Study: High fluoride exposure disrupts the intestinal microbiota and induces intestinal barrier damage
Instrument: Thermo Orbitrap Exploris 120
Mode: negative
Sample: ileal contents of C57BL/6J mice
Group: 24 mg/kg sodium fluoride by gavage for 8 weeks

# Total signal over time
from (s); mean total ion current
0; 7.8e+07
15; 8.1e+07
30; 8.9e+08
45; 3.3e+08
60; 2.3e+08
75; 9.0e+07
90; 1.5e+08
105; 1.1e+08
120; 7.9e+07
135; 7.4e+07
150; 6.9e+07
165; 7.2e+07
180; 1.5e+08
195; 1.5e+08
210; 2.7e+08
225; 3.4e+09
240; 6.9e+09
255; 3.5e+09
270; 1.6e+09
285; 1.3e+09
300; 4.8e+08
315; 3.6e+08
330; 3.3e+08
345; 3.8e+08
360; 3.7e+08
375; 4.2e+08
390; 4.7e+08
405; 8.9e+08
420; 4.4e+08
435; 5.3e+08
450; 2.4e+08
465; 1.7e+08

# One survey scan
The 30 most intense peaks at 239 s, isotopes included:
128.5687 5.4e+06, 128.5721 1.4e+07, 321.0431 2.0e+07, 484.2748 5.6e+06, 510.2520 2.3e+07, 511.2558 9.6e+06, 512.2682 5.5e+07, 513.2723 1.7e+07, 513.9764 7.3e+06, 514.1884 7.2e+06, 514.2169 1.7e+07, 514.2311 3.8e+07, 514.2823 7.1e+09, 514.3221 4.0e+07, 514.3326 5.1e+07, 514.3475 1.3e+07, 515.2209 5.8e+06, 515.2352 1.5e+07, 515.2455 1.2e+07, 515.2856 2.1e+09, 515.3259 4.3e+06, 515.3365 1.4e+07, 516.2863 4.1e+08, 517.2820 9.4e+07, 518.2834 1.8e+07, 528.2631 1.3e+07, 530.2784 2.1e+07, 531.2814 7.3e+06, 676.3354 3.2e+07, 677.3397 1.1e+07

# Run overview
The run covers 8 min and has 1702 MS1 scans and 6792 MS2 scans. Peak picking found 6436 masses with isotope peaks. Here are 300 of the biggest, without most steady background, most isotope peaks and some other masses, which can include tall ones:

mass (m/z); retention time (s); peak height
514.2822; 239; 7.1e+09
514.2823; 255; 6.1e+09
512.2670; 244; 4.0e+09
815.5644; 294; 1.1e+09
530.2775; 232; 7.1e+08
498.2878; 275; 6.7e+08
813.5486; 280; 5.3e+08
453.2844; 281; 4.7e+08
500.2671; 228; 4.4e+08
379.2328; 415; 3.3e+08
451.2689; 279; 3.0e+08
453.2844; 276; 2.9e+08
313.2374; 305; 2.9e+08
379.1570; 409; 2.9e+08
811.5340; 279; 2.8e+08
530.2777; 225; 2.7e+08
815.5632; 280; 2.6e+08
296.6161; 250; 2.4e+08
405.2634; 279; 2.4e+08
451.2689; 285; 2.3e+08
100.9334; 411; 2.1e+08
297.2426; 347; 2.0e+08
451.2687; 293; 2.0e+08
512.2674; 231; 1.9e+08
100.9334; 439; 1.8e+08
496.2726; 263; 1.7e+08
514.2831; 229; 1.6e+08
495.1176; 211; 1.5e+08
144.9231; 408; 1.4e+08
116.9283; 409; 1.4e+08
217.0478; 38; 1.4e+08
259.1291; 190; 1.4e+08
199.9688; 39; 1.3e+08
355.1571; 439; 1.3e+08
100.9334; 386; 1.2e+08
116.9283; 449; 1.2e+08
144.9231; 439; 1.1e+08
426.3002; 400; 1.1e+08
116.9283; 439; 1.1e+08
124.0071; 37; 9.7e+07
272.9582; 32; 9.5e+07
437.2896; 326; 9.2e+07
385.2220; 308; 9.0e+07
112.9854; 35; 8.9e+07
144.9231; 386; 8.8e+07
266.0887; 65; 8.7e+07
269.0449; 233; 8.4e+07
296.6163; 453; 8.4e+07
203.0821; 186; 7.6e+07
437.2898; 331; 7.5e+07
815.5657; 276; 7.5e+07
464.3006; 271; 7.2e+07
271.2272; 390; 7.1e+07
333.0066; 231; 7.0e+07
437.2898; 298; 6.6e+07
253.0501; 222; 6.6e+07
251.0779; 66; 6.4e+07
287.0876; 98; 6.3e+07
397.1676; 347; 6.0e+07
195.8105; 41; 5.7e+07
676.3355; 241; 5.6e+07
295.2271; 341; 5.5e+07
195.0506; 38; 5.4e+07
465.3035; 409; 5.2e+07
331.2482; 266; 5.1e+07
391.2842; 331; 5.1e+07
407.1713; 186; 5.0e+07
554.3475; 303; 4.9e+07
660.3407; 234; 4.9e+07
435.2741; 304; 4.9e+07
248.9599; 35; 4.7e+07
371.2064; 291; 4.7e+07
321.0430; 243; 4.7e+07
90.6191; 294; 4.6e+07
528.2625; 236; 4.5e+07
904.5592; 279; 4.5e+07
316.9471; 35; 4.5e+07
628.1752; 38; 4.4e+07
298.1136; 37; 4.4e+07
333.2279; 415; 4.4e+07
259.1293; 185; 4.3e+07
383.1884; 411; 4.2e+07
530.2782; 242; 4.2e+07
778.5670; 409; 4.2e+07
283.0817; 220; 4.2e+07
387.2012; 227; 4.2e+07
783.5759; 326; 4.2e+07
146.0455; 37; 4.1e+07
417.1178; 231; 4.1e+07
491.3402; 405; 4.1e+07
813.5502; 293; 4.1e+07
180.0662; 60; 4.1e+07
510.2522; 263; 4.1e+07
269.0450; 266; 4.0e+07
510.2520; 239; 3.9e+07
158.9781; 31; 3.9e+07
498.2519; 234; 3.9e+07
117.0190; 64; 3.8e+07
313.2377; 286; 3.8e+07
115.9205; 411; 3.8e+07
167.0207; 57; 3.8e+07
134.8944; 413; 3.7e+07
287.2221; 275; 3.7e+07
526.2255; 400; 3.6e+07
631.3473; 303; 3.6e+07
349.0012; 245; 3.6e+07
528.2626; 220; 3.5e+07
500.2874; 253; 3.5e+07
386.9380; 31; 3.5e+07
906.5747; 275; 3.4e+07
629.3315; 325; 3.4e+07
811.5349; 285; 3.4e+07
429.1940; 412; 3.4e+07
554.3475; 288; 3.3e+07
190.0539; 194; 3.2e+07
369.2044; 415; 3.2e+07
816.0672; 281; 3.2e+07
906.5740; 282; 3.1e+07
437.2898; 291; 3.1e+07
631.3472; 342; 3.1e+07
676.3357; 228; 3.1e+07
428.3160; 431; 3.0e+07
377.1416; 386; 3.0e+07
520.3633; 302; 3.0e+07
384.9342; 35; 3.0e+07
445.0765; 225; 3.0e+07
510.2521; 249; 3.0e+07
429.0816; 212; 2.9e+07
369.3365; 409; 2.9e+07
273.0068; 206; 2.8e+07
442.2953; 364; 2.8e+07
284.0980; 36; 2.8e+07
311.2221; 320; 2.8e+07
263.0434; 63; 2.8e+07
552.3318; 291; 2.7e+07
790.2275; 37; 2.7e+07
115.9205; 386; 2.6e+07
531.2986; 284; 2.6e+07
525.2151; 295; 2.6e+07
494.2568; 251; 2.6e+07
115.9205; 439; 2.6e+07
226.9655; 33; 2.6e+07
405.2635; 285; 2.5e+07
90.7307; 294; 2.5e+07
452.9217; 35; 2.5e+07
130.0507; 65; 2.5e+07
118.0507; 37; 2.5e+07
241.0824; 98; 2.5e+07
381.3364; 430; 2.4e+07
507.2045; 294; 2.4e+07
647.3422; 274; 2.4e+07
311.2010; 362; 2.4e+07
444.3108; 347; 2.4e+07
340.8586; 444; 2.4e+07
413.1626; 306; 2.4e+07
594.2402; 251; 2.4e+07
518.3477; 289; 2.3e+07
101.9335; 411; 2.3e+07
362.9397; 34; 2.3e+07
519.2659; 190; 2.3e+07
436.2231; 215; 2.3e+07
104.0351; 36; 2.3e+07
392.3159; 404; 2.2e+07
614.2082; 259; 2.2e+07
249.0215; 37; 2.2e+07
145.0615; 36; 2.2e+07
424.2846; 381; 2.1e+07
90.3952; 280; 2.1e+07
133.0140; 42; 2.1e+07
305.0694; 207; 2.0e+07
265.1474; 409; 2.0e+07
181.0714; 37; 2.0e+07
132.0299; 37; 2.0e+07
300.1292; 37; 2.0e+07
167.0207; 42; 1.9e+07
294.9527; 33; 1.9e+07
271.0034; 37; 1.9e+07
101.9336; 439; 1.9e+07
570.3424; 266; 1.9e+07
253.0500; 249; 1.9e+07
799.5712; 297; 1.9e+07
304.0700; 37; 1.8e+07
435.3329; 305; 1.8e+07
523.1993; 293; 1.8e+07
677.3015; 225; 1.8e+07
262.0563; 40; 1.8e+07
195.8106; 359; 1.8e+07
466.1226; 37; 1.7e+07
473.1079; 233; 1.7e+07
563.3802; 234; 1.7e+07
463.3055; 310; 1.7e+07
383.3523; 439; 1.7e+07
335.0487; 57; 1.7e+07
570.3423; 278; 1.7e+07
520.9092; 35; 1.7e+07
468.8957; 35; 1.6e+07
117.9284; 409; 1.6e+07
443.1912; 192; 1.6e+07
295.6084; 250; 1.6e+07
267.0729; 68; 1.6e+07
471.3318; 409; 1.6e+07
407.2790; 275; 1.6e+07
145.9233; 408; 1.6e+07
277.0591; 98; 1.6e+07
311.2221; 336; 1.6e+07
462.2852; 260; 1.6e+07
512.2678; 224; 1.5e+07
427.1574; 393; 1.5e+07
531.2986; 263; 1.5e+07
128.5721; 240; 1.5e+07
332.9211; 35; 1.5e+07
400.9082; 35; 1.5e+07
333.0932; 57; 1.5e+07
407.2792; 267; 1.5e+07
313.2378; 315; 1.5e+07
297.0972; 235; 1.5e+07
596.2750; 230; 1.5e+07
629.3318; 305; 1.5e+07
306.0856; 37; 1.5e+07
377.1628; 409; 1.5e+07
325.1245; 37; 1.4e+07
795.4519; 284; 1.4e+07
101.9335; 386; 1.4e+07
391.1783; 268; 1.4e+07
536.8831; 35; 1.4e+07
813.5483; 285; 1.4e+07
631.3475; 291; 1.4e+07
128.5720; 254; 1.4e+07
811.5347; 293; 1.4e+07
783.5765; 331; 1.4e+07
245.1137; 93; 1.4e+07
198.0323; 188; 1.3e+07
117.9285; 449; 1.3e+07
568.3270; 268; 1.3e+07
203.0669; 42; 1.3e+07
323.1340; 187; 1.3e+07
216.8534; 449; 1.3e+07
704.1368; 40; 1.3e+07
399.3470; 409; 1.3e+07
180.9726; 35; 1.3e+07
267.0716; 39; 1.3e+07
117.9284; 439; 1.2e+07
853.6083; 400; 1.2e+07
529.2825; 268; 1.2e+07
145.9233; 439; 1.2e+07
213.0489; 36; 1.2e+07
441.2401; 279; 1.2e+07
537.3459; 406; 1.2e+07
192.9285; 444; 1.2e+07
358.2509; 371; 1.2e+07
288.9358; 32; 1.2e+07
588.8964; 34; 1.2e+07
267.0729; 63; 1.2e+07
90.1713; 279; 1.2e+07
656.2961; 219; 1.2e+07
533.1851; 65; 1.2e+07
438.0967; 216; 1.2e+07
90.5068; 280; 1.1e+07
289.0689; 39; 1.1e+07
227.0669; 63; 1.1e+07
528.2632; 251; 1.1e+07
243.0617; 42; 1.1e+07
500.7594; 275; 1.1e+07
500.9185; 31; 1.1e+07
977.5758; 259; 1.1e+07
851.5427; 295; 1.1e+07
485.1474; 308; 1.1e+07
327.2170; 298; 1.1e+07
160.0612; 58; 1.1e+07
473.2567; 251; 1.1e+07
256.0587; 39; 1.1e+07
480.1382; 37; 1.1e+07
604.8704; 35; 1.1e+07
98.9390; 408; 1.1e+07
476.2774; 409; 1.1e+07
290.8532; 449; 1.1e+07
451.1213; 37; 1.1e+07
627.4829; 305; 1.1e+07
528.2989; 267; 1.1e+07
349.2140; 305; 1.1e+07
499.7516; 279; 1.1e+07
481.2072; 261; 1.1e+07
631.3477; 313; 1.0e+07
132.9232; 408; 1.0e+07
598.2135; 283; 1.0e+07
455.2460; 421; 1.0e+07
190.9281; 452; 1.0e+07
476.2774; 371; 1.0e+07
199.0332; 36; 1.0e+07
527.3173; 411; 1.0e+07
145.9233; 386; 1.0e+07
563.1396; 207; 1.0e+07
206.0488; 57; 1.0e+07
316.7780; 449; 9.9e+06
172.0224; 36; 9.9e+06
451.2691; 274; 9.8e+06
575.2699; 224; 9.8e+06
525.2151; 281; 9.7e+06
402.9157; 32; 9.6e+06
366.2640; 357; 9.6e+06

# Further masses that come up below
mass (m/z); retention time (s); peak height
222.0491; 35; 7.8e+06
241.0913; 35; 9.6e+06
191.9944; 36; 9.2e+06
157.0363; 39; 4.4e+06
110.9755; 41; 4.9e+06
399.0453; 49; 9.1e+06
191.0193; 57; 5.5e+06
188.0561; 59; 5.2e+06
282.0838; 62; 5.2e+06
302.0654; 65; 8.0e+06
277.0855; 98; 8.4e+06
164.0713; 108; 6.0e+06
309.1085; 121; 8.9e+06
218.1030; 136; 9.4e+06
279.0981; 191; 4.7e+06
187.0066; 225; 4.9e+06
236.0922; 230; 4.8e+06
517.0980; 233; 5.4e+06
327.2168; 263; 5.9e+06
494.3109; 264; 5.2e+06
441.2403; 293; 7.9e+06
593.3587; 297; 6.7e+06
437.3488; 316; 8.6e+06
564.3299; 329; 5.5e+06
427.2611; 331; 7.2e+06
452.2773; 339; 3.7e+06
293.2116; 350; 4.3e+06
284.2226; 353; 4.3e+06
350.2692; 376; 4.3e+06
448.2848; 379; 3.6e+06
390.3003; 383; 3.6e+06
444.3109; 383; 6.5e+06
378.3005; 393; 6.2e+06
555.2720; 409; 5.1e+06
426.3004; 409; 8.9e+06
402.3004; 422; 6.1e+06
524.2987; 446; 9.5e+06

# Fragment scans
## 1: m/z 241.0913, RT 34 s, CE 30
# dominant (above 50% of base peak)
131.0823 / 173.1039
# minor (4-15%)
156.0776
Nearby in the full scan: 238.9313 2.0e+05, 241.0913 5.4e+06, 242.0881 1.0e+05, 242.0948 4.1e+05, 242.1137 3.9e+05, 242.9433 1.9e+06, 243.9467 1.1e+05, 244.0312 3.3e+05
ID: Likely Arginine, NC(N)=NCCCC(N)C(=O)O (C6H14N4O2, [M-H+HCOONa]-). Another ion of the same compound would help confirm this. Estimated probability 0.80.
Peak formulas, by exact mass: 131.0823: C5H11N2O2-; 156.0776: C6H10N3O2-; 173.1039: C6H13N4O2-

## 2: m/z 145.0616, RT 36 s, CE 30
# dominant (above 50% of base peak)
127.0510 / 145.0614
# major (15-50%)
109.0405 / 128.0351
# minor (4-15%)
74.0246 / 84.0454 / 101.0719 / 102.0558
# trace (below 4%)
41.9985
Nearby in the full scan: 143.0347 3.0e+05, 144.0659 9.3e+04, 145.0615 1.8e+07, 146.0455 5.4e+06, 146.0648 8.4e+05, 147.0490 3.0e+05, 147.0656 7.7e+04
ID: [M-H]- of Glutamine (C5H10N2O3); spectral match. NC(=O)CCC(N)C(=O)O Alternative with the same formula: Ala-gly (CC(N)C(O)=NCC(=O)O).
Peak formulas, by exact mass: 74.0246: C2H4NO2-; 84.0454: C4H6NO-; 101.0719: C4H9N2O-; 109.0405: C5H5N2O-; 127.0510: C5H7N2O2-; 128.0351: C5H6NO3-; 145.0614: precursor

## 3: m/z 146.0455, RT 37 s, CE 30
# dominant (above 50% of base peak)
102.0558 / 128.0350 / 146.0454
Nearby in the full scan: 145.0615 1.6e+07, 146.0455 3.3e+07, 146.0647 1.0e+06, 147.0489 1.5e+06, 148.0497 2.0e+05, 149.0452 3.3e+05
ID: [M-H]- of C5H9NO4: glutamic acid, NC(CCC(=O)O)C(=O)O. Estimated probability 0.96.
Peak formulas, by exact mass: 102.0558: C4H8NO2-; 128.0350: C5H6NO3-; 146.0454: precursor
Possible structures for C5H9NO4 [M-H]- (probability): glutamic acid, NC(CCC(=O)O)C(=O)O (0.96); not listed (0.04)

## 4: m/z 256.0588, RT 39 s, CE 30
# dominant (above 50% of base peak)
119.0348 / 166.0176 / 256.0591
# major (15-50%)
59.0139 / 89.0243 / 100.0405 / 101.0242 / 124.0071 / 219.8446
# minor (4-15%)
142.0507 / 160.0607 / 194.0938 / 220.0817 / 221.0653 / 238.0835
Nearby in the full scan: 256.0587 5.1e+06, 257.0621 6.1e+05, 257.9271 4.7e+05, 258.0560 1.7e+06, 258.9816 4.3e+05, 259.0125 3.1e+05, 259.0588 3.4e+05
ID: [M+Cl]- of C8H15NO6; a weak lead is N-acetylglucosamine, CC(=O)NC1C(O)OC(CO)C(O)C1O or something close to it. Estimated probability 0.59. Likely class: Organooxygen compounds.
Peak formulas, by exact mass: 59.0139: C2H3O2-; 89.0243: C3H5O3-; 100.0405: C4H6NO2-; 101.0242: C4H5O3-; 119.0348: C4H7O4-; 142.0507: C6H8NO3-; 160.0607: C6H10NO4-; 220.0817: C8H14NO6-; 256.0591: precursor
Possible structures for C8H15NO6 [M+Cl]- (probability): N-acetylglucosamine, CC(=O)NC1C(O)OC(CO)C(O)C1O (0.36); N-Acetyl-D-Mannosamine, CC(=O)NC(C=O)C(O)C(O)C(O)CO (0.15); CN(C=O)C1C(O)OC(CO)C(O)C1O (0.04); not listed (0.45)

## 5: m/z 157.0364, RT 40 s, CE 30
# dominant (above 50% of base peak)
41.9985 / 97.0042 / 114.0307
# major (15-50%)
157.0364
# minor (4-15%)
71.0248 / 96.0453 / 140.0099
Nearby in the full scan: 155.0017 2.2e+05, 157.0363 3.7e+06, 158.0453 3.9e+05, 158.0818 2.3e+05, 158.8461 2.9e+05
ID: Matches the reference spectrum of Allantoin. Formula C4H6N4O3, ion [M-H]-, structure NC(=O)NC1NC(=O)NC1=O.
Peak formulas, by exact mass: 41.9985: CNO- cyanate; 71.0248: C2H3N2O-; 97.0042: C3HN2O2-; 114.0307: C3H4N3O2-; 140.0099: C4H2N3O3-; 157.0364: precursor

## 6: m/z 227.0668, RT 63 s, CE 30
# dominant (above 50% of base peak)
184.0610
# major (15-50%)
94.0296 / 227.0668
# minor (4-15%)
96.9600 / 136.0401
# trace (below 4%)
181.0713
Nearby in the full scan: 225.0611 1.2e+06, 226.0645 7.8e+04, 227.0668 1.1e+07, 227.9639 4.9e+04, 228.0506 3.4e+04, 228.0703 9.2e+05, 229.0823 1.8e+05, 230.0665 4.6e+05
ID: Putatively deoxyuridine (C9H12N2O5, [M-H]-): O=c1nc(O)ccn1C1CC(O)C(CO)O1.
Peak formulas, by exact mass: 94.0296: C5H4NO-; 136.0401: C7H6NO2-; 184.0610: C8H10NO4-; 227.0668: precursor

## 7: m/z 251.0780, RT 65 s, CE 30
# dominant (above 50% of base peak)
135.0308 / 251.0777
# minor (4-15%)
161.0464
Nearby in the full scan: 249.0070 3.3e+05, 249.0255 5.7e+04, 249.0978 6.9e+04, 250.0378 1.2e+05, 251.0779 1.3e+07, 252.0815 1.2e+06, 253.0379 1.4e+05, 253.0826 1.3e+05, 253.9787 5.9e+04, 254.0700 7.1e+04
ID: Likely Deoxyinosine, O=c1[nH]cnc2c1ncn2C1CC(O)C(CO)O1 (C10H12N4O4, [M-H]-). Estimated probability 0.75.
Peak formulas, by exact mass: 135.0308: C5H3N4O- from *n1cnc2c(=O)[nH]cnc21; 161.0464: C7H5N4O-; 251.0777: precursor
Possible structures for C10H12N4O4 [M-H]- (probability): Deoxyinosine, O=c1[nH]cnc2c1ncn2C1CC(O)C(CO)O1 (0.75); not listed (0.25)

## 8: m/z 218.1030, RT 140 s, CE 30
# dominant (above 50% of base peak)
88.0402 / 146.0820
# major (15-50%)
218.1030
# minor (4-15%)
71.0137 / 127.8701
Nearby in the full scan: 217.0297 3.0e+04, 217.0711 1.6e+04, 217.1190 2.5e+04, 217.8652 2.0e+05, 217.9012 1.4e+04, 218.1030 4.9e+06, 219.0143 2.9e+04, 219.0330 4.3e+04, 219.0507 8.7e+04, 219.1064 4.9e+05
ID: [M-H]- of C9H17NO5: pantothenic acid, CC(C)(CO)C(O)C(=O)NCCC(=O)O. Estimated probability 0.97. Likely class: Organooxygen compounds.
Peak formulas, by exact mass: 71.0137: C3H3O2-; 88.0402: C3H6NO2-; 146.0820: C6H12NO3- from *NC(=O)C(O)C(C)(C)CO; 218.1030: precursor
Possible structures for C9H17NO5 [M-H]- (probability): pantothenic acid, CC(C)(CO)C(O)C(=O)NCCC(=O)O (0.97); not listed (0.03)

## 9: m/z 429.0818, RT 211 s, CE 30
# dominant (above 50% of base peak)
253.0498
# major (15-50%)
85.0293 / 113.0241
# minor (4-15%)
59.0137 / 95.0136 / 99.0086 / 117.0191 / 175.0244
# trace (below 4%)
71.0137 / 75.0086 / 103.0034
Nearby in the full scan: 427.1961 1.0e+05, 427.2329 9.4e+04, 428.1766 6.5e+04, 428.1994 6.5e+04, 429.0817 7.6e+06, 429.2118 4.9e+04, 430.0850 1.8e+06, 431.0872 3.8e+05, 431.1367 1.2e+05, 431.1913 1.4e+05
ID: Putatively 3,4,5-trihydroxy-6-(5-hydroxy-4-oxo-2-phenylchromen-7-yl)oxyoxane-2-carboxylic acid (C21H18O10, [M-H]-): O=C(O)C1OC(Oc2cc(O)c3c(=O)cc(-c4ccccc4)oc3c2)C(O)C(O)C1O A positional isomer or stereoisomer could give the same spectrum.
Peak formulas, by exact mass: 59.0137: C2H3O2-; 71.0137: C3H3O2-; 75.0086: C2H3O3-; 85.0293: C4H5O2-; 95.0136: C5H3O2-; 99.0086: C4H3O3-; 103.0034: C3H3O4-; 113.0241: C5H5O3-; 117.0191: C4H5O4-; 175.0244: C6H7O6-; 253.0498: C15H9O4-

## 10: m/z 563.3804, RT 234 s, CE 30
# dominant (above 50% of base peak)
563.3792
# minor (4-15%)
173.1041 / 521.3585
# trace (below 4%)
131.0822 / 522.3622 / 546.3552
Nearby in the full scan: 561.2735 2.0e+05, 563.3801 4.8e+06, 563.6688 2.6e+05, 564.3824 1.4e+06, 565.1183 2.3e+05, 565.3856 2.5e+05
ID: Likely Arg-CA, CC(CCC(=O)NC(CCCNC(=N)N)C(=O)O)C1CCC2C3C(O)CC4CC(O)CCC4(C)C3CC(O)C12C or a close isomer (C30H52N4O6, [M-H]-). Estimated probability 0.88. Likely class: Steroids and steroid derivatives.
Peak formulas, by exact mass: 131.0822: C5H11N2O2-; 173.1041: C6H13N4O2-; 521.3585: C29H49N2O6-; 546.3552: C30H48N3O6-; 563.3792: precursor

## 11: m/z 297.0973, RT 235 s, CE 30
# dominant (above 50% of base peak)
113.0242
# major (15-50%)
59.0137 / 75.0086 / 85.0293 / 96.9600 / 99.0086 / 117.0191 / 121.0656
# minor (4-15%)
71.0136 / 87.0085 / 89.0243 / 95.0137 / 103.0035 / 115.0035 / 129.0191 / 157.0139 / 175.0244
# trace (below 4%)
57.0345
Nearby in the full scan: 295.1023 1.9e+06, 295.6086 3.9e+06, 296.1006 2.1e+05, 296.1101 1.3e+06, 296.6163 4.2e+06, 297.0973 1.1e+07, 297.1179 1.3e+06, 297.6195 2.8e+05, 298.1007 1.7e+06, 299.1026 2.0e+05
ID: [M-H]- of C14H18O7; a weak lead is Cc1ccc(OC2OC(C(=O)O)C(O)C(O)C2O)cc1C or something close to it. Estimated probability 0.51.
Peak formulas, by exact mass: 59.0137: C2H3O2-; 71.0136: C3H3O2-; 75.0086: C2H3O3-; 85.0293: C4H5O2-; 87.0085: C3H3O3-; 89.0243: C3H5O3-; 95.0137: C5H3O2-; 99.0086: C4H3O3-; 103.0035: C3H3O4-; 113.0242: C5H5O3-; 115.0035: C4H3O4-; 117.0191: C4H5O4-; 121.0656: C8H9O-; 129.0191: C5H5O4-; 157.0139: C6H5O5-; 175.0244: C6H7O6-

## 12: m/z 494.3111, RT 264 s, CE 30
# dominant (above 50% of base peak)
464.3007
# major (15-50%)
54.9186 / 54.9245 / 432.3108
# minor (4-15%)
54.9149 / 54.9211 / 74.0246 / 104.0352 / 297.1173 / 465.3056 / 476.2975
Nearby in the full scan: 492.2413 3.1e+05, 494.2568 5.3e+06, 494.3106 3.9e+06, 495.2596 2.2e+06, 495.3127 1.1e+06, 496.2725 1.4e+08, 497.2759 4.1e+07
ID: Likely Ser-CA, CC(CCC(=O)NC(CO)C(=O)O)C1CCC2C3C(O)CC4CC(O)CCC4(C)C3CC(O)C12C or a close isomer (C27H45NO7, [M-H]-). Estimated probability 0.88. The spectrum may be mixed.
Peak formulas, by exact mass: 74.0246: C2H4NO2-; 104.0352: C3H6NO3-; 432.3108: C26H42NO4-; 464.3007: C26H42NO6-

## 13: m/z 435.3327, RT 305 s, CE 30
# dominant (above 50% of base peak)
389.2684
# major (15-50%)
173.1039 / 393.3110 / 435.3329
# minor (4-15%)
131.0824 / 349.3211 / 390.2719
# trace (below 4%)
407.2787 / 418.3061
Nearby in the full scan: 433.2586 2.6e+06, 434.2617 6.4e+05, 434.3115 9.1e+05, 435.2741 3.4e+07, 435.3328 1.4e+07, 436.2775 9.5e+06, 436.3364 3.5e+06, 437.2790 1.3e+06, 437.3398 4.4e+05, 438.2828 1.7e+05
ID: Probably FA 18:2 amide of arginine, C24H44N4O3, as [M-H]-. Estimated probability 0.72. The spectrum may be mixed.
Peak formulas, by exact mass: 131.0824: C5H11N2O2-; 173.1039: C6H13N4O2-; 349.3211: C22H41N2O-; 389.2684: C22H35N3O3-•; 393.3110: C23H41N2O3-; 435.3329: precursor

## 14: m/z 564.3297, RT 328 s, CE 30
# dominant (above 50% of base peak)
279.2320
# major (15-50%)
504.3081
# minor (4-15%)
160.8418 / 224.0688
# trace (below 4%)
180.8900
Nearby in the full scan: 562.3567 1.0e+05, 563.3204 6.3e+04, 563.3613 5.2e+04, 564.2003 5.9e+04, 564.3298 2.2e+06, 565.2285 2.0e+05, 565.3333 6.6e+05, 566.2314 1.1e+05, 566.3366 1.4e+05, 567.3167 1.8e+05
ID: Level 3: LPC 18:2 | C26H50NO7P | [M+HCOO]-. Double-bond position and branching are not determined.
Peak formulas, by exact mass: 224.0688: C7H15NO5P-; 279.2320: C18H31O2-; 504.3081: C25H47NO7P-

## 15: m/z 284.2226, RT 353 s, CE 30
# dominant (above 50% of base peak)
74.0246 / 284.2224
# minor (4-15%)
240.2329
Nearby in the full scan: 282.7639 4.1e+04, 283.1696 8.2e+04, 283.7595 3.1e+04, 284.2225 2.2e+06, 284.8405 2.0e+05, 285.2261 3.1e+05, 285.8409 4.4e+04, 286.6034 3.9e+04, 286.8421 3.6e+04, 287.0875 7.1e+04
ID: [M-H]- of C16H31NO3: Gly-C14:0, CCCCCCCCCCCCCC(=O)NCC(=O)O, or an isomer much like it. Estimated probability 0.97.
Peak formulas, by exact mass: 74.0246: C2H4NO2-; 240.2329: C15H30NO-; 284.2224: precursor

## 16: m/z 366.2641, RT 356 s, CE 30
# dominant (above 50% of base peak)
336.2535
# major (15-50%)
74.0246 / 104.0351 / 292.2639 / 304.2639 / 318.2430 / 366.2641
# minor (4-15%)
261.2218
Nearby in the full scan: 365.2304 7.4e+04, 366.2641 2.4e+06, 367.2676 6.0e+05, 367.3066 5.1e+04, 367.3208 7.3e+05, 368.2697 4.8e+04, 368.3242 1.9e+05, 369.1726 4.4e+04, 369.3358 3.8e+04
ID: A weak lead: FA 18:2 amide of serine, C21H37NO4, [M-H]-. Estimated probability 0.65.
Peak formulas, by exact mass: 74.0246: C2H4NO2-; 104.0351: C3H6NO3-; 261.2218: C18H29O-; 292.2639: C19H34NO-; 304.2639: C20H34NO-; 318.2430: C20H32NO2-; 336.2535: C20H34NO3-; 366.2641: precursor

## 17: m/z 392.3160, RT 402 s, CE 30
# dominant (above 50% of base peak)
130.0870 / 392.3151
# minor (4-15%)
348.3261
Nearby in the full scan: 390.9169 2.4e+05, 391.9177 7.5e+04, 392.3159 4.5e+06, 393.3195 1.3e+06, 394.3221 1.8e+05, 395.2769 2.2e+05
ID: Probably FA 18:2 amide of leucine, C24H43NO3, as [M-H]-. Estimated probability 0.78.
Peak formulas, by exact mass: 130.0870: C6H12NO2-; 348.3261: C23H42NO-; 392.3151: precursor

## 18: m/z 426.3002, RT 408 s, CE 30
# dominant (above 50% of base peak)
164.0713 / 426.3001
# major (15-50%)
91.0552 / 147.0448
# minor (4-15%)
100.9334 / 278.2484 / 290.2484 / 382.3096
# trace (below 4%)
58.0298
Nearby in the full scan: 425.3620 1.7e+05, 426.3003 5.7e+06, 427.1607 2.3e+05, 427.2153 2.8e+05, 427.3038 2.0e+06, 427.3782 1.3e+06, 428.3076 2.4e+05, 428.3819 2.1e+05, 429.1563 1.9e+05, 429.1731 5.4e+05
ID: A weak lead: FA 18:2 amide of phenylalanine, C27H41NO3, [M-H]-. Estimated probability 0.60.
Peak formulas, by exact mass: 91.0552: C7H7-; 147.0448: C9H7O2-; 164.0713: C9H10NO2-; 278.2484: C18H32NO-; 290.2484: C19H32NO-; 426.3001: precursor

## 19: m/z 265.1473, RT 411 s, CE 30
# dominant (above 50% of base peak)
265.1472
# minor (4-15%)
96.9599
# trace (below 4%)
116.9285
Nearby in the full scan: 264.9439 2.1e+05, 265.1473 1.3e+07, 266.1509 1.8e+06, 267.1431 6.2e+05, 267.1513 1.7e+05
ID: [M-H]- of C12H26O4S: Dodecyl sulfate, CCCCCCCCCCCCOS(=O)(=O)O, or an isomer much like it. Estimated probability 0.91.
Peak formulas, by exact mass: 96.9599: HO4S-; 265.1472: precursor

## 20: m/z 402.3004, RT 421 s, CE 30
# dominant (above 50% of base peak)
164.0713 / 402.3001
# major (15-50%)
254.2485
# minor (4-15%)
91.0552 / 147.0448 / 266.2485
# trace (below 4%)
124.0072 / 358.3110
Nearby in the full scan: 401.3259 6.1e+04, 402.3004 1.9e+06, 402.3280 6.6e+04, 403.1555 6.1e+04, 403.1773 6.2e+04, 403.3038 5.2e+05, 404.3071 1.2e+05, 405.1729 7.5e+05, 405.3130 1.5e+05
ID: [M-H]- of C25H41NO3: Phe-C16:0, CCCCCCCCCCCCCCCC(=O)NC(Cc1ccccc1)C(=O)O, or an isomer much like it. Estimated probability 0.95.
Peak formulas, by exact mass: 91.0552: C7H7-; 147.0448: C9H7O2-; 164.0713: C9H10NO2-; 254.2485: C16H32NO-; 266.2485: C17H32NO-; 402.3001: precursor

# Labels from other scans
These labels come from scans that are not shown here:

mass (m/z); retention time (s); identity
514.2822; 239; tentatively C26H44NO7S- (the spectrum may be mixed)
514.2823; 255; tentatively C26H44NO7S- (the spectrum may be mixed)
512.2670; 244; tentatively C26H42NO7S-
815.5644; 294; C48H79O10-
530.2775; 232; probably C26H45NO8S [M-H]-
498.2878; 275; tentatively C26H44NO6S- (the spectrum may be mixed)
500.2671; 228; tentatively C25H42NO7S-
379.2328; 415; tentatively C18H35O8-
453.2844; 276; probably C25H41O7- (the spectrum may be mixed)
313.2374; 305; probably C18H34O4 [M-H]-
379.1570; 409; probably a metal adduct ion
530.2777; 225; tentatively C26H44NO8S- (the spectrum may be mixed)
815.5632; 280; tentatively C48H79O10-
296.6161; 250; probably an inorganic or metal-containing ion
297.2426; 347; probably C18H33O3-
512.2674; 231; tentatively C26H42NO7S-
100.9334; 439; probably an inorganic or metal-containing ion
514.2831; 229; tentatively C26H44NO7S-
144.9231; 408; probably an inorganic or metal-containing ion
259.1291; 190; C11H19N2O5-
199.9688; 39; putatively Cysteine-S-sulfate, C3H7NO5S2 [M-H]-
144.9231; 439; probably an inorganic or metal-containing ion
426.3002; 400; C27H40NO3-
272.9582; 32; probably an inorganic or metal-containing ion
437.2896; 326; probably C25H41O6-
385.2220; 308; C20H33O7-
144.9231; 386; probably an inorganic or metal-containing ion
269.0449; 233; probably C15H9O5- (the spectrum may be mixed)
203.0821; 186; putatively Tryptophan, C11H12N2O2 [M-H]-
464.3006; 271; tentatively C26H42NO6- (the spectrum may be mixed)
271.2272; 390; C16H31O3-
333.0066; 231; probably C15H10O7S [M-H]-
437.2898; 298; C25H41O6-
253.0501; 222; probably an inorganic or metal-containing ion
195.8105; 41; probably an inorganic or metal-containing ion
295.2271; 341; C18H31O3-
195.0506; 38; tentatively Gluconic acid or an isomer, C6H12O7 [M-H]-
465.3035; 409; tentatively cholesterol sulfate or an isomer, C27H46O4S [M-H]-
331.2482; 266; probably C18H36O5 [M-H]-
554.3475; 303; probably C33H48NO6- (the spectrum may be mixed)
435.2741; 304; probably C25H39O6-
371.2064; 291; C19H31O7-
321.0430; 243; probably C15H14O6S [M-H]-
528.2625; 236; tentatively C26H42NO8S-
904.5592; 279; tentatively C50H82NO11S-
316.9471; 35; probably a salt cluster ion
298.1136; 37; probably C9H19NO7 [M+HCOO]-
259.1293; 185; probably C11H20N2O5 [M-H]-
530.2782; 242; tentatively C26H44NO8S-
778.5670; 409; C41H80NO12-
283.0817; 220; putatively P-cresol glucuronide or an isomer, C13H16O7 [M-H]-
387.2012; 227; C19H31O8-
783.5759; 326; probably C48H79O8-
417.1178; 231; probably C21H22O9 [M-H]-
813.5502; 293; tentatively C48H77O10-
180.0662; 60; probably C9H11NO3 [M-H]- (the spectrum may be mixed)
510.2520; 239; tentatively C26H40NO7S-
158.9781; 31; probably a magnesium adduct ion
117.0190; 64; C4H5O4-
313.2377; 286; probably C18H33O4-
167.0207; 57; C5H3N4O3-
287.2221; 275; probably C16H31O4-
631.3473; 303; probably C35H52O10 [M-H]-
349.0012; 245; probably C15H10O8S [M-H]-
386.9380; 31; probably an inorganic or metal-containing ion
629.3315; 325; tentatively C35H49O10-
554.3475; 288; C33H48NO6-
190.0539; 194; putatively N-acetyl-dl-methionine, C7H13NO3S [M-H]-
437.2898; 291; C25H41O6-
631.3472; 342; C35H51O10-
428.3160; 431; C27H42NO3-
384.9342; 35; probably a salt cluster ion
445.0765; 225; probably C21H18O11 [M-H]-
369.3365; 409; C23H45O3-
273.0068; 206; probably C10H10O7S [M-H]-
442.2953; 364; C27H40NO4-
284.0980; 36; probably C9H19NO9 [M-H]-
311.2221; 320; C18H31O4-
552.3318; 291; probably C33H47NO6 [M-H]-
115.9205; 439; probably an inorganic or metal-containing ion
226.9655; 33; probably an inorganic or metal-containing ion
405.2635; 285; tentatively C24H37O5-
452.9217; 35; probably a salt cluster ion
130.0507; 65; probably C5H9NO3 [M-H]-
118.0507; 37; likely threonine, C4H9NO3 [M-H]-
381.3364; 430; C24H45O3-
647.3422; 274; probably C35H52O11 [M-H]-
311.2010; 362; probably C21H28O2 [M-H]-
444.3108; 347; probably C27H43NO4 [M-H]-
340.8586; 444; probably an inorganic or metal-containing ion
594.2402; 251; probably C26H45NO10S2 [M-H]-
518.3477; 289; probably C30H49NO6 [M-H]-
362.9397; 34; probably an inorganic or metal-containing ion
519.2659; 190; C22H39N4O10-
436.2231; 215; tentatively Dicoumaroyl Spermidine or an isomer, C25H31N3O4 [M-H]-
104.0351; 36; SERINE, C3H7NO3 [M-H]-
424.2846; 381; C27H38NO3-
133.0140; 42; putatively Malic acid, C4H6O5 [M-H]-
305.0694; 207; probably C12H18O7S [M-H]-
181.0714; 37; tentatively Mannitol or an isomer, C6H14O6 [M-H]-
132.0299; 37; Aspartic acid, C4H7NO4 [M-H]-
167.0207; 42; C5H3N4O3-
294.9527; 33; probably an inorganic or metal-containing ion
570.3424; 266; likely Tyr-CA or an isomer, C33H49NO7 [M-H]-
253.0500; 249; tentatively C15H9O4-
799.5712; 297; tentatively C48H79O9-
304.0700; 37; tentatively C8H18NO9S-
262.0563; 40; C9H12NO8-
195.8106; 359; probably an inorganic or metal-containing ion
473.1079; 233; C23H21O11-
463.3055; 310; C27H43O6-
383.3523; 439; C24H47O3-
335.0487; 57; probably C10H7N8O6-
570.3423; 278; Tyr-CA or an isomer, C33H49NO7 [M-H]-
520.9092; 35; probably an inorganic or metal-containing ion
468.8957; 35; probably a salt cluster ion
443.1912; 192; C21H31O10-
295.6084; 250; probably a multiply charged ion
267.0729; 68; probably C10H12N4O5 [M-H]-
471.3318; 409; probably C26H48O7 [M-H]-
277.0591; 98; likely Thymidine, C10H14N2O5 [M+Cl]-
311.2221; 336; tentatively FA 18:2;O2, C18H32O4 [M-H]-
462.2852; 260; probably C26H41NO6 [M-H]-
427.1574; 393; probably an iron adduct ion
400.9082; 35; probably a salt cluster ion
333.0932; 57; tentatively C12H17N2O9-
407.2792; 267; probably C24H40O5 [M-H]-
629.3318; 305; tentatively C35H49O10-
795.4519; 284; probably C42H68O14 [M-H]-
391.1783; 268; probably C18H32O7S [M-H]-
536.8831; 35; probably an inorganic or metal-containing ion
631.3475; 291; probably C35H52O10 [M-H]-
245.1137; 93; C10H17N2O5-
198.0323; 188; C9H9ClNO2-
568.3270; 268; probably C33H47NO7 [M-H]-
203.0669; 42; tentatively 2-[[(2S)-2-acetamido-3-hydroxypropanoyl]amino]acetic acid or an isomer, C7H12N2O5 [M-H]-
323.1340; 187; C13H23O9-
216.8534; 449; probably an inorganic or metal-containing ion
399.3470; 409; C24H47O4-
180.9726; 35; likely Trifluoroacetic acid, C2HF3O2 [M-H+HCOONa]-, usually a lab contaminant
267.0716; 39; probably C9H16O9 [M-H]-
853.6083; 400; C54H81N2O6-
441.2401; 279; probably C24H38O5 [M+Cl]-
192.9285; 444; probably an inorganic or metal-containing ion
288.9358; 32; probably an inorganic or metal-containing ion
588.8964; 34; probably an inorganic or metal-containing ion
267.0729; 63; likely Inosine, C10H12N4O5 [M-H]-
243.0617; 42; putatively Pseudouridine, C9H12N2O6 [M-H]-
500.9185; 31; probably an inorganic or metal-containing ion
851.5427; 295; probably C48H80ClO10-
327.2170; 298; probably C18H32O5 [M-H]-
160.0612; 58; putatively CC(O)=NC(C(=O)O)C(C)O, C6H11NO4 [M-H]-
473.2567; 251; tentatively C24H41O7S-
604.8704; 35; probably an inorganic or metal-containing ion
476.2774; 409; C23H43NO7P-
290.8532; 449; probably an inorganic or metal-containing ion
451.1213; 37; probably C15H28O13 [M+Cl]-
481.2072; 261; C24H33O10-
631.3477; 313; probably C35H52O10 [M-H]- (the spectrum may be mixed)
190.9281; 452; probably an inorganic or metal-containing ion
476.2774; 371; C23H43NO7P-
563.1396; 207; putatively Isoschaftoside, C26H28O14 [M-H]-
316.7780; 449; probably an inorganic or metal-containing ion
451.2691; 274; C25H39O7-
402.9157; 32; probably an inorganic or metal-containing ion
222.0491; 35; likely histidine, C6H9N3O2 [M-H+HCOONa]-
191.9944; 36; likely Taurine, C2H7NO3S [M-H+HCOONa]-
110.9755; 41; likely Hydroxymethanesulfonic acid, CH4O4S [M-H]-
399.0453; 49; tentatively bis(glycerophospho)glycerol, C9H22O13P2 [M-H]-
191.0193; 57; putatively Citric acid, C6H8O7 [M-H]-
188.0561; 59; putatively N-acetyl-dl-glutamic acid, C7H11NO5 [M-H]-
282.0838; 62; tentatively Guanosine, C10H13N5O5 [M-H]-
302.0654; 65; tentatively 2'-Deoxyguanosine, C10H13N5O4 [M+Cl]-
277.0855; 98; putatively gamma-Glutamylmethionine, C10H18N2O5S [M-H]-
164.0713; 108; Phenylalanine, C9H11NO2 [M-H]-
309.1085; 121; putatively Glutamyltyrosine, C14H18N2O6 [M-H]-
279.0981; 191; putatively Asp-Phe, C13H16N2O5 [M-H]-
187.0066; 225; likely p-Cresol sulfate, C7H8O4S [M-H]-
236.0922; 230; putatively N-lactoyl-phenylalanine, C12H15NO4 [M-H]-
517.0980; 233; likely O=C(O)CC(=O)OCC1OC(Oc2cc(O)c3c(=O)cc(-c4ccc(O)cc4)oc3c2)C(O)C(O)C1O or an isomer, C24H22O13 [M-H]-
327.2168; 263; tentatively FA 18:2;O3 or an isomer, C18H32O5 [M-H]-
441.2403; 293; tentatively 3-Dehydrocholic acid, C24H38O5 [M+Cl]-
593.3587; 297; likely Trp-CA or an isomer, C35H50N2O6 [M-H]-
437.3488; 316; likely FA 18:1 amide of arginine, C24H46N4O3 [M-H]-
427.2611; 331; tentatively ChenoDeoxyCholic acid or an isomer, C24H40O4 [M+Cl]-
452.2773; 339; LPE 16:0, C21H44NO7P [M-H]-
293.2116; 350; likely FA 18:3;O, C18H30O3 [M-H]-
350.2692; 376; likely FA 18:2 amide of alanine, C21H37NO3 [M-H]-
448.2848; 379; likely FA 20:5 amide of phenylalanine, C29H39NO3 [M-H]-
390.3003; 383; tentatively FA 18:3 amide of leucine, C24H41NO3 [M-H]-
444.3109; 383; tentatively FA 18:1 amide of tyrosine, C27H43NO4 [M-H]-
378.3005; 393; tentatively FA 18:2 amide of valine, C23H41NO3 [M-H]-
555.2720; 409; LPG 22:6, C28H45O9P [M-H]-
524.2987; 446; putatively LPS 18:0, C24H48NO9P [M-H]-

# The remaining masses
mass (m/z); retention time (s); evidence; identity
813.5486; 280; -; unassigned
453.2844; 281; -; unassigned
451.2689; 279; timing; probably [M+HCOO]- of the molecule that gives 441.2401 (C24H38O5)
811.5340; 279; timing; probably [2M-H]- of the molecule that gives 441.2401 (C24H38O5)
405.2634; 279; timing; probably [M-H]- of the molecule that gives 441.2401 (C24H38O5)
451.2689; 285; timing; probably [M+HCOO]- of the molecule that gives 405.2635 (tentatively C24H38O5)
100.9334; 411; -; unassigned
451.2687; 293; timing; probably [M+HCOO]- of the molecule that gives 441.2403 (tentatively 3-Dehydrocholic acid)
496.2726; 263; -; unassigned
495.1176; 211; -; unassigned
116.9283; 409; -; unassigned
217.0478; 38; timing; probably [M+Cl]- of the molecule that gives 181.0714 (tentatively Mannitol or an isomer)
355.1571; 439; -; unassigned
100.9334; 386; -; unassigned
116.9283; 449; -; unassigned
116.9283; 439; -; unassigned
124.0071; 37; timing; probably [M-H]- of the molecule that gives 191.9944 (likely Taurine)
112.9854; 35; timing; probably [M-H]- of the molecule that gives 180.9726 (likely Trifluoroacetic acid), usually a lab contaminant
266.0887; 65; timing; probably [M-H]- of the molecule that gives 302.0654 (tentatively 2'-Deoxyguanosine)
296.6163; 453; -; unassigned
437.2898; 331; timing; probably [M+HCOO]- of the molecule that gives 427.2611 (tentatively ChenoDeoxyCholic acid or an isomer)
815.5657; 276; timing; probably [2M-H]- of the molecule that gives 453.2844 (C24H40O5)
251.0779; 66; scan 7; likely Deoxyinosine, C10H12N4O4 [M-H]-
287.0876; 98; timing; probably [M+HCOO]- of the molecule that gives 277.0591 (likely Thymidine)
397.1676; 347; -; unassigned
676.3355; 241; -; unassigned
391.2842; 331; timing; probably [M-H]- of the molecule that gives 427.2611 (tentatively ChenoDeoxyCholic acid or an isomer)
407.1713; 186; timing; probably [2M-H]- of the molecule that gives 203.0821 (putatively Tryptophan)
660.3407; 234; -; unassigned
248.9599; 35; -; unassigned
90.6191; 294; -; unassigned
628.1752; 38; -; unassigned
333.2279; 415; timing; probably [M-H]- of the molecule that gives 379.2328 (tentatively C17H34O6)
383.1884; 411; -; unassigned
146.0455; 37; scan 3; glutamic acid, C5H9NO4 [M-H]-
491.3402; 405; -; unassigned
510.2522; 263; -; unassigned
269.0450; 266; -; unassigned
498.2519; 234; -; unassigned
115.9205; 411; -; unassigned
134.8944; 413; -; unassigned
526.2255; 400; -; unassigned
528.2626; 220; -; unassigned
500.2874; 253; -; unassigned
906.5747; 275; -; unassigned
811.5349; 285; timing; probably [2M-H]- of the molecule that gives 405.2635 (tentatively C24H38O5)
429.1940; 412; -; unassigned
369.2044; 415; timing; probably [M+Cl]- of the molecule that gives 379.2328 (tentatively C17H34O6)
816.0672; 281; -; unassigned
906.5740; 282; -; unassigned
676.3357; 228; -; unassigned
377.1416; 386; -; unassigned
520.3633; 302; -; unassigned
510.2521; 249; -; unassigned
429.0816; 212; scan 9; putatively 3,4,5-trihydroxy-6-(5-hydroxy-4-oxo-2-phenylchromen-7-yl)oxyoxane-2-carboxylic acid or an isomer, C21H18O10 [M-H]-
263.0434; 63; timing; probably [M+Cl]- of the molecule that gives 227.0669 (putatively deoxyuridine)
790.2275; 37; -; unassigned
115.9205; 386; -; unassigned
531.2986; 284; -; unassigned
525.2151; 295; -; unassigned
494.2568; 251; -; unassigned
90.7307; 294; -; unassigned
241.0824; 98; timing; probably [M-H]- of the molecule that gives 277.0591 (likely Thymidine)
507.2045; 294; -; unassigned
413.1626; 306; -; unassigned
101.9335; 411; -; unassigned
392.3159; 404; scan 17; likely FA 18:2 amide of leucine, C24H43NO3 [M-H]-
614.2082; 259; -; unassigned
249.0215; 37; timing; probably [2M-H]- of the molecule that gives 191.9944 (likely Taurine)
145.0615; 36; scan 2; putatively Glutamine or an isomer, C5H10N2O3 [M-H]-
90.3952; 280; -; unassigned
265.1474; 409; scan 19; Dodecyl sulfate or an isomer, C12H26O4S [M-H]-, usually a lab contaminant
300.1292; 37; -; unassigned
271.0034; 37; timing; probably [2M+Na-2H]- of the molecule that gives 191.9944 (likely Taurine)
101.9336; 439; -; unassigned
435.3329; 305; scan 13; likely FA 18:2 amide of arginine, C24H44N4O3 [M-H]- (the spectrum may be mixed)
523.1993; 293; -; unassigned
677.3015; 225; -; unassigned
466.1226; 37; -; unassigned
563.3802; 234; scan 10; likely Arg-CA or an isomer, C30H52N4O6 [M-H]-
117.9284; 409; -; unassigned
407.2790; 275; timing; probably [M-H]- of the molecule that gives 453.2844 (C24H40O5)
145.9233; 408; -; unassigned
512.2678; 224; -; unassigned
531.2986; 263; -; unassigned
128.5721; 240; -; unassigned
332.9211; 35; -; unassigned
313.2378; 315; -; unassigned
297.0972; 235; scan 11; tentatively Cc1ccc(OC2OC(C(=O)O)C(O)C(O)C2O)cc1C or an isomer, C14H18O7 [M-H]-
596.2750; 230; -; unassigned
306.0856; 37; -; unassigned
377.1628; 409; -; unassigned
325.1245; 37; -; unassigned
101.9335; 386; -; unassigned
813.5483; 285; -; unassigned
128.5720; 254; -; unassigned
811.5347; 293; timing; probably [2M-H]- of the molecule that gives 441.2403 (tentatively 3-Dehydrocholic acid)
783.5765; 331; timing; probably [2M-H]- of the molecule that gives 427.2611 (tentatively ChenoDeoxyCholic acid or an isomer)
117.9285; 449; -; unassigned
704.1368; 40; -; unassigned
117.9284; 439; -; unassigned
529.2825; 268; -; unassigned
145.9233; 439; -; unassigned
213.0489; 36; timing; probably [M-H+HCOONa]- of the molecule that gives 145.0615 (putatively Glutamine or an isomer)
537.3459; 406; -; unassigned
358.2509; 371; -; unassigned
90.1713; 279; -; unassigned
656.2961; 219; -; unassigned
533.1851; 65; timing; probably [2M-H]- of the molecule that gives 302.0654 (tentatively 2'-Deoxyguanosine)
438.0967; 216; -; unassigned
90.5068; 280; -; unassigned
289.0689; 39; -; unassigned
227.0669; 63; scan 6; putatively deoxyuridine, C9H12N2O5 [M-H]-
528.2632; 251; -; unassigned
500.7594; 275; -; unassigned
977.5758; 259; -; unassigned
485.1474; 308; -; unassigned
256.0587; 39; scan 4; tentatively N-acetylglucosamine or an isomer, C8H15NO6 [M+Cl]-
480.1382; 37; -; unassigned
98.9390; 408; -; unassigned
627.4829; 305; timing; probably [2M-H]- of the molecule that gives 313.2374 (C18H34O4)
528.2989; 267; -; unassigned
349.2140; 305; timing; probably [M+Cl]- of the molecule that gives 313.2374 (C18H34O4)
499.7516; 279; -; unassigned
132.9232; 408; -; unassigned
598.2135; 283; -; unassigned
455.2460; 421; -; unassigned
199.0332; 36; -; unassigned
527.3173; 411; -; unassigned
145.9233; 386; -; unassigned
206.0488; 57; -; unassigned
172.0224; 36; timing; probably [M-H+HCOONa]- of the molecule that gives 104.0351 (SERINE)
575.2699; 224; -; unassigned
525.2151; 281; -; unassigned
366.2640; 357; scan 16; tentatively FA 18:2 amide of serine, C21H37NO4 [M-H]-
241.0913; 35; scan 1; likely Arginine, C6H14N4O2 [M-H+HCOONa]-
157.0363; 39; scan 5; putatively Allantoin, C4H6N4O3 [M-H]-
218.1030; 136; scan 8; pantothenic acid, C9H17NO5 [M-H]-
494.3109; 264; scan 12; likely Ser-CA or an isomer, C27H45NO7 [M-H]- (the spectrum may be mixed)
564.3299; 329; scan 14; LPC 18:2, C26H50NO7P [M+HCOO]-
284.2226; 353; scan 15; Gly-C14:0 or an isomer, C16H31NO3 [M-H]-
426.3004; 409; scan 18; tentatively FA 18:2 amide of phenylalanine, C27H41NO3 [M-H]-
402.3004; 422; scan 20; Phe-C16:0 or an isomer, C25H41NO3 [M-H]-

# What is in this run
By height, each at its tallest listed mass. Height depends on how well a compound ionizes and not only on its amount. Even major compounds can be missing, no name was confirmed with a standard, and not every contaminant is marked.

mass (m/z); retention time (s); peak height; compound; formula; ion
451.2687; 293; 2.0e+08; tentatively 3-Dehydrocholic acid; C24H38O5; probably [M+HCOO]-
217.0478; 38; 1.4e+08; tentatively Mannitol or an isomer; C6H14O6; probably [M+Cl]-
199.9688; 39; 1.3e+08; putatively Cysteine-S-sulfate; C3H7NO5S2; [M-H]-
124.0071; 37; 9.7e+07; likely Taurine; C2H7NO3S; probably [M-H]-
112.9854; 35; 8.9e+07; likely Trifluoroacetic acid, usually a lab contaminant; C2HF3O2; probably [M-H]-
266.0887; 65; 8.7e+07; tentatively 2'-Deoxyguanosine; C10H13N5O4; probably [M-H]-
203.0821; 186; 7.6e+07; putatively Tryptophan; C11H12N2O2; [M-H]-
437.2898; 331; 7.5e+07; tentatively ChenoDeoxyCholic acid or an isomer; C24H40O4; probably [M+HCOO]-
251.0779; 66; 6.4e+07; likely Deoxyinosine; C10H12N4O4; [M-H]-
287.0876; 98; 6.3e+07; likely Thymidine; C10H14N2O5; probably [M+HCOO]-
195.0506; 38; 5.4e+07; tentatively Gluconic acid or an isomer; C6H12O7; [M-H]-
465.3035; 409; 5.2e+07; tentatively cholesterol sulfate or an isomer; C27H46O4S; [M-H]-
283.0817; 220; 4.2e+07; putatively P-cresol glucuronide or an isomer; C13H16O7; [M-H]-
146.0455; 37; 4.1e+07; glutamic acid; C5H9NO4; [M-H]-
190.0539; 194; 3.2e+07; putatively N-acetyl-dl-methionine; C7H13NO3S; [M-H]-
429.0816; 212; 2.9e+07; putatively 3,4,5-trihydroxy-6-(5-hydroxy-4-oxo-2-phenylchromen-7-yl)oxyoxane-2-carboxylic acid or an isomer; C21H18O10; [M-H]-
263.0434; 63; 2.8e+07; putatively deoxyuridine; C9H12N2O5; probably [M+Cl]-
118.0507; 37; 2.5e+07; likely threonine; C4H9NO3; [M-H]-
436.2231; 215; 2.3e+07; tentatively Dicoumaroyl Spermidine or an isomer; C25H31N3O4; [M-H]-
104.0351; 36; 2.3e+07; SERINE; C3H7NO3; [M-H]-
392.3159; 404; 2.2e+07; likely FA 18:2 amide of leucine; C24H43NO3; [M-H]-
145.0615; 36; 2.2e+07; putatively Glutamine or an isomer; C5H10N2O3; [M-H]-
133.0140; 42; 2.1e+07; putatively Malic acid; C4H6O5; [M-H]-
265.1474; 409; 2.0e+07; Dodecyl sulfate or an isomer, usually a lab contaminant; C12H26O4S; [M-H]-
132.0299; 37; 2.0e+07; Aspartic acid; C4H7NO4; [M-H]-
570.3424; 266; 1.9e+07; likely Tyr-CA or an isomer; C33H49NO7; [M-H]-
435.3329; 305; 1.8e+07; likely FA 18:2 amide of arginine (the spectrum may be mixed); C24H44N4O3; [M-H]-
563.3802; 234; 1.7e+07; likely Arg-CA or an isomer; C30H52N4O6; [M-H]-
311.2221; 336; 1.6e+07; tentatively FA 18:2;O2; C18H32O4; [M-H]-
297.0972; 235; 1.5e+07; tentatively Cc1ccc(OC2OC(C(=O)O)C(O)C(O)C2O)cc1C or an isomer; C14H18O7; [M-H]-
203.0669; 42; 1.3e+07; tentatively 2-[[(2S)-2-acetamido-3-hydroxypropanoyl]amino]acetic acid or an isomer; C7H12N2O5; [M-H]-
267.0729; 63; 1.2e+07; likely Inosine; C10H12N4O5; [M-H]-
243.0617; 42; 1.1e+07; putatively Pseudouridine; C9H12N2O6; [M-H]-
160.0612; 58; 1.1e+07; putatively CC(O)=NC(C(=O)O)C(C)O; C6H11NO4; [M-H]-
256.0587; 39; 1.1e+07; tentatively N-acetylglucosamine or an isomer; C8H15NO6; [M+Cl]-
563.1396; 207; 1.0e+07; putatively Isoschaftoside; C26H28O14; [M-H]-
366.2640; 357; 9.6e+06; tentatively FA 18:2 amide of serine; C21H37NO4; [M-H]-
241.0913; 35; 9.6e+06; likely Arginine; C6H14N4O2; [M-H+HCOONa]-
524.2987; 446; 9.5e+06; putatively LPS 18:0; C24H48NO9P; [M-H]-
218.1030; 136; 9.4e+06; pantothenic acid; C9H17NO5; [M-H]-
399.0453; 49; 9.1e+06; tentatively bis(glycerophospho)glycerol; C9H22O13P2; [M-H]-
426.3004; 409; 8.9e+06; tentatively FA 18:2 amide of phenylalanine; C27H41NO3; [M-H]-
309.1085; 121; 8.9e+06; putatively Glutamyltyrosine; C14H18N2O6; [M-H]-
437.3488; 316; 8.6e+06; likely FA 18:1 amide of arginine; C24H46N4O3; [M-H]-
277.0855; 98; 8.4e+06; putatively gamma-Glutamylmethionine; C10H18N2O5S; [M-H]-
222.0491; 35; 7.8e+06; likely histidine; C6H9N3O2; [M-H+HCOONa]-
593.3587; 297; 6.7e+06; likely Trp-CA or an isomer; C35H50N2O6; [M-H]-
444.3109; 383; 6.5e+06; tentatively FA 18:1 amide of tyrosine; C27H43NO4; [M-H]-
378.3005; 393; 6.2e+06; tentatively FA 18:2 amide of valine; C23H41NO3; [M-H]-
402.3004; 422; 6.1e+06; Phe-C16:0 or an isomer; C25H41NO3; [M-H]-
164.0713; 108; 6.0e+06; Phenylalanine; C9H11NO2; [M-H]-
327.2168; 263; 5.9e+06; tentatively FA 18:2;O3 or an isomer; C18H32O5; [M-H]-
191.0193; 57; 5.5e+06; putatively Citric acid; C6H8O7; [M-H]-
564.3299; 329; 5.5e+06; LPC 18:2; C26H50NO7P; [M+HCOO]-
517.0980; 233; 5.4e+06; likely O=C(O)CC(=O)OCC1OC(Oc2cc(O)c3c(=O)cc(-c4ccc(O)cc4)oc3c2)C(O)C(O)C1O or an isomer; C24H22O13; [M-H]-
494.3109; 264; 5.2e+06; likely Ser-CA or an isomer (the spectrum may be mixed); C27H45NO7; [M-H]-
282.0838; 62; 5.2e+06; tentatively Guanosine; C10H13N5O5; [M-H]-
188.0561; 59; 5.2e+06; putatively N-acetyl-dl-glutamic acid; C7H11NO5; [M-H]-
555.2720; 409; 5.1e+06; LPG 22:6; C28H45O9P; [M-H]-
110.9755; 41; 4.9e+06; likely Hydroxymethanesulfonic acid; CH4O4S; [M-H]-
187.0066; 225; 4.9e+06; likely p-Cresol sulfate; C7H8O4S; [M-H]-
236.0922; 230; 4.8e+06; putatively N-lactoyl-phenylalanine; C12H15NO4; [M-H]-
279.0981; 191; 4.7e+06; putatively Asp-Phe; C13H16N2O5; [M-H]-
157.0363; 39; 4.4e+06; putatively Allantoin; C4H6N4O3; [M-H]-
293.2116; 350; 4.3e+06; likely FA 18:3;O; C18H30O3; [M-H]-
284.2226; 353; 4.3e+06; Gly-C14:0 or an isomer; C16H31NO3; [M-H]-
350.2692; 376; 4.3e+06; likely FA 18:2 amide of alanine; C21H37NO3; [M-H]-
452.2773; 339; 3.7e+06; LPE 16:0; C21H44NO7P; [M-H]-
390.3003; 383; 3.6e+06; tentatively FA 18:3 amide of leucine; C24H41NO3; [M-H]-
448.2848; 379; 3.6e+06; likely FA 20:5 amide of phenylalanine; C29H39NO3; [M-H]-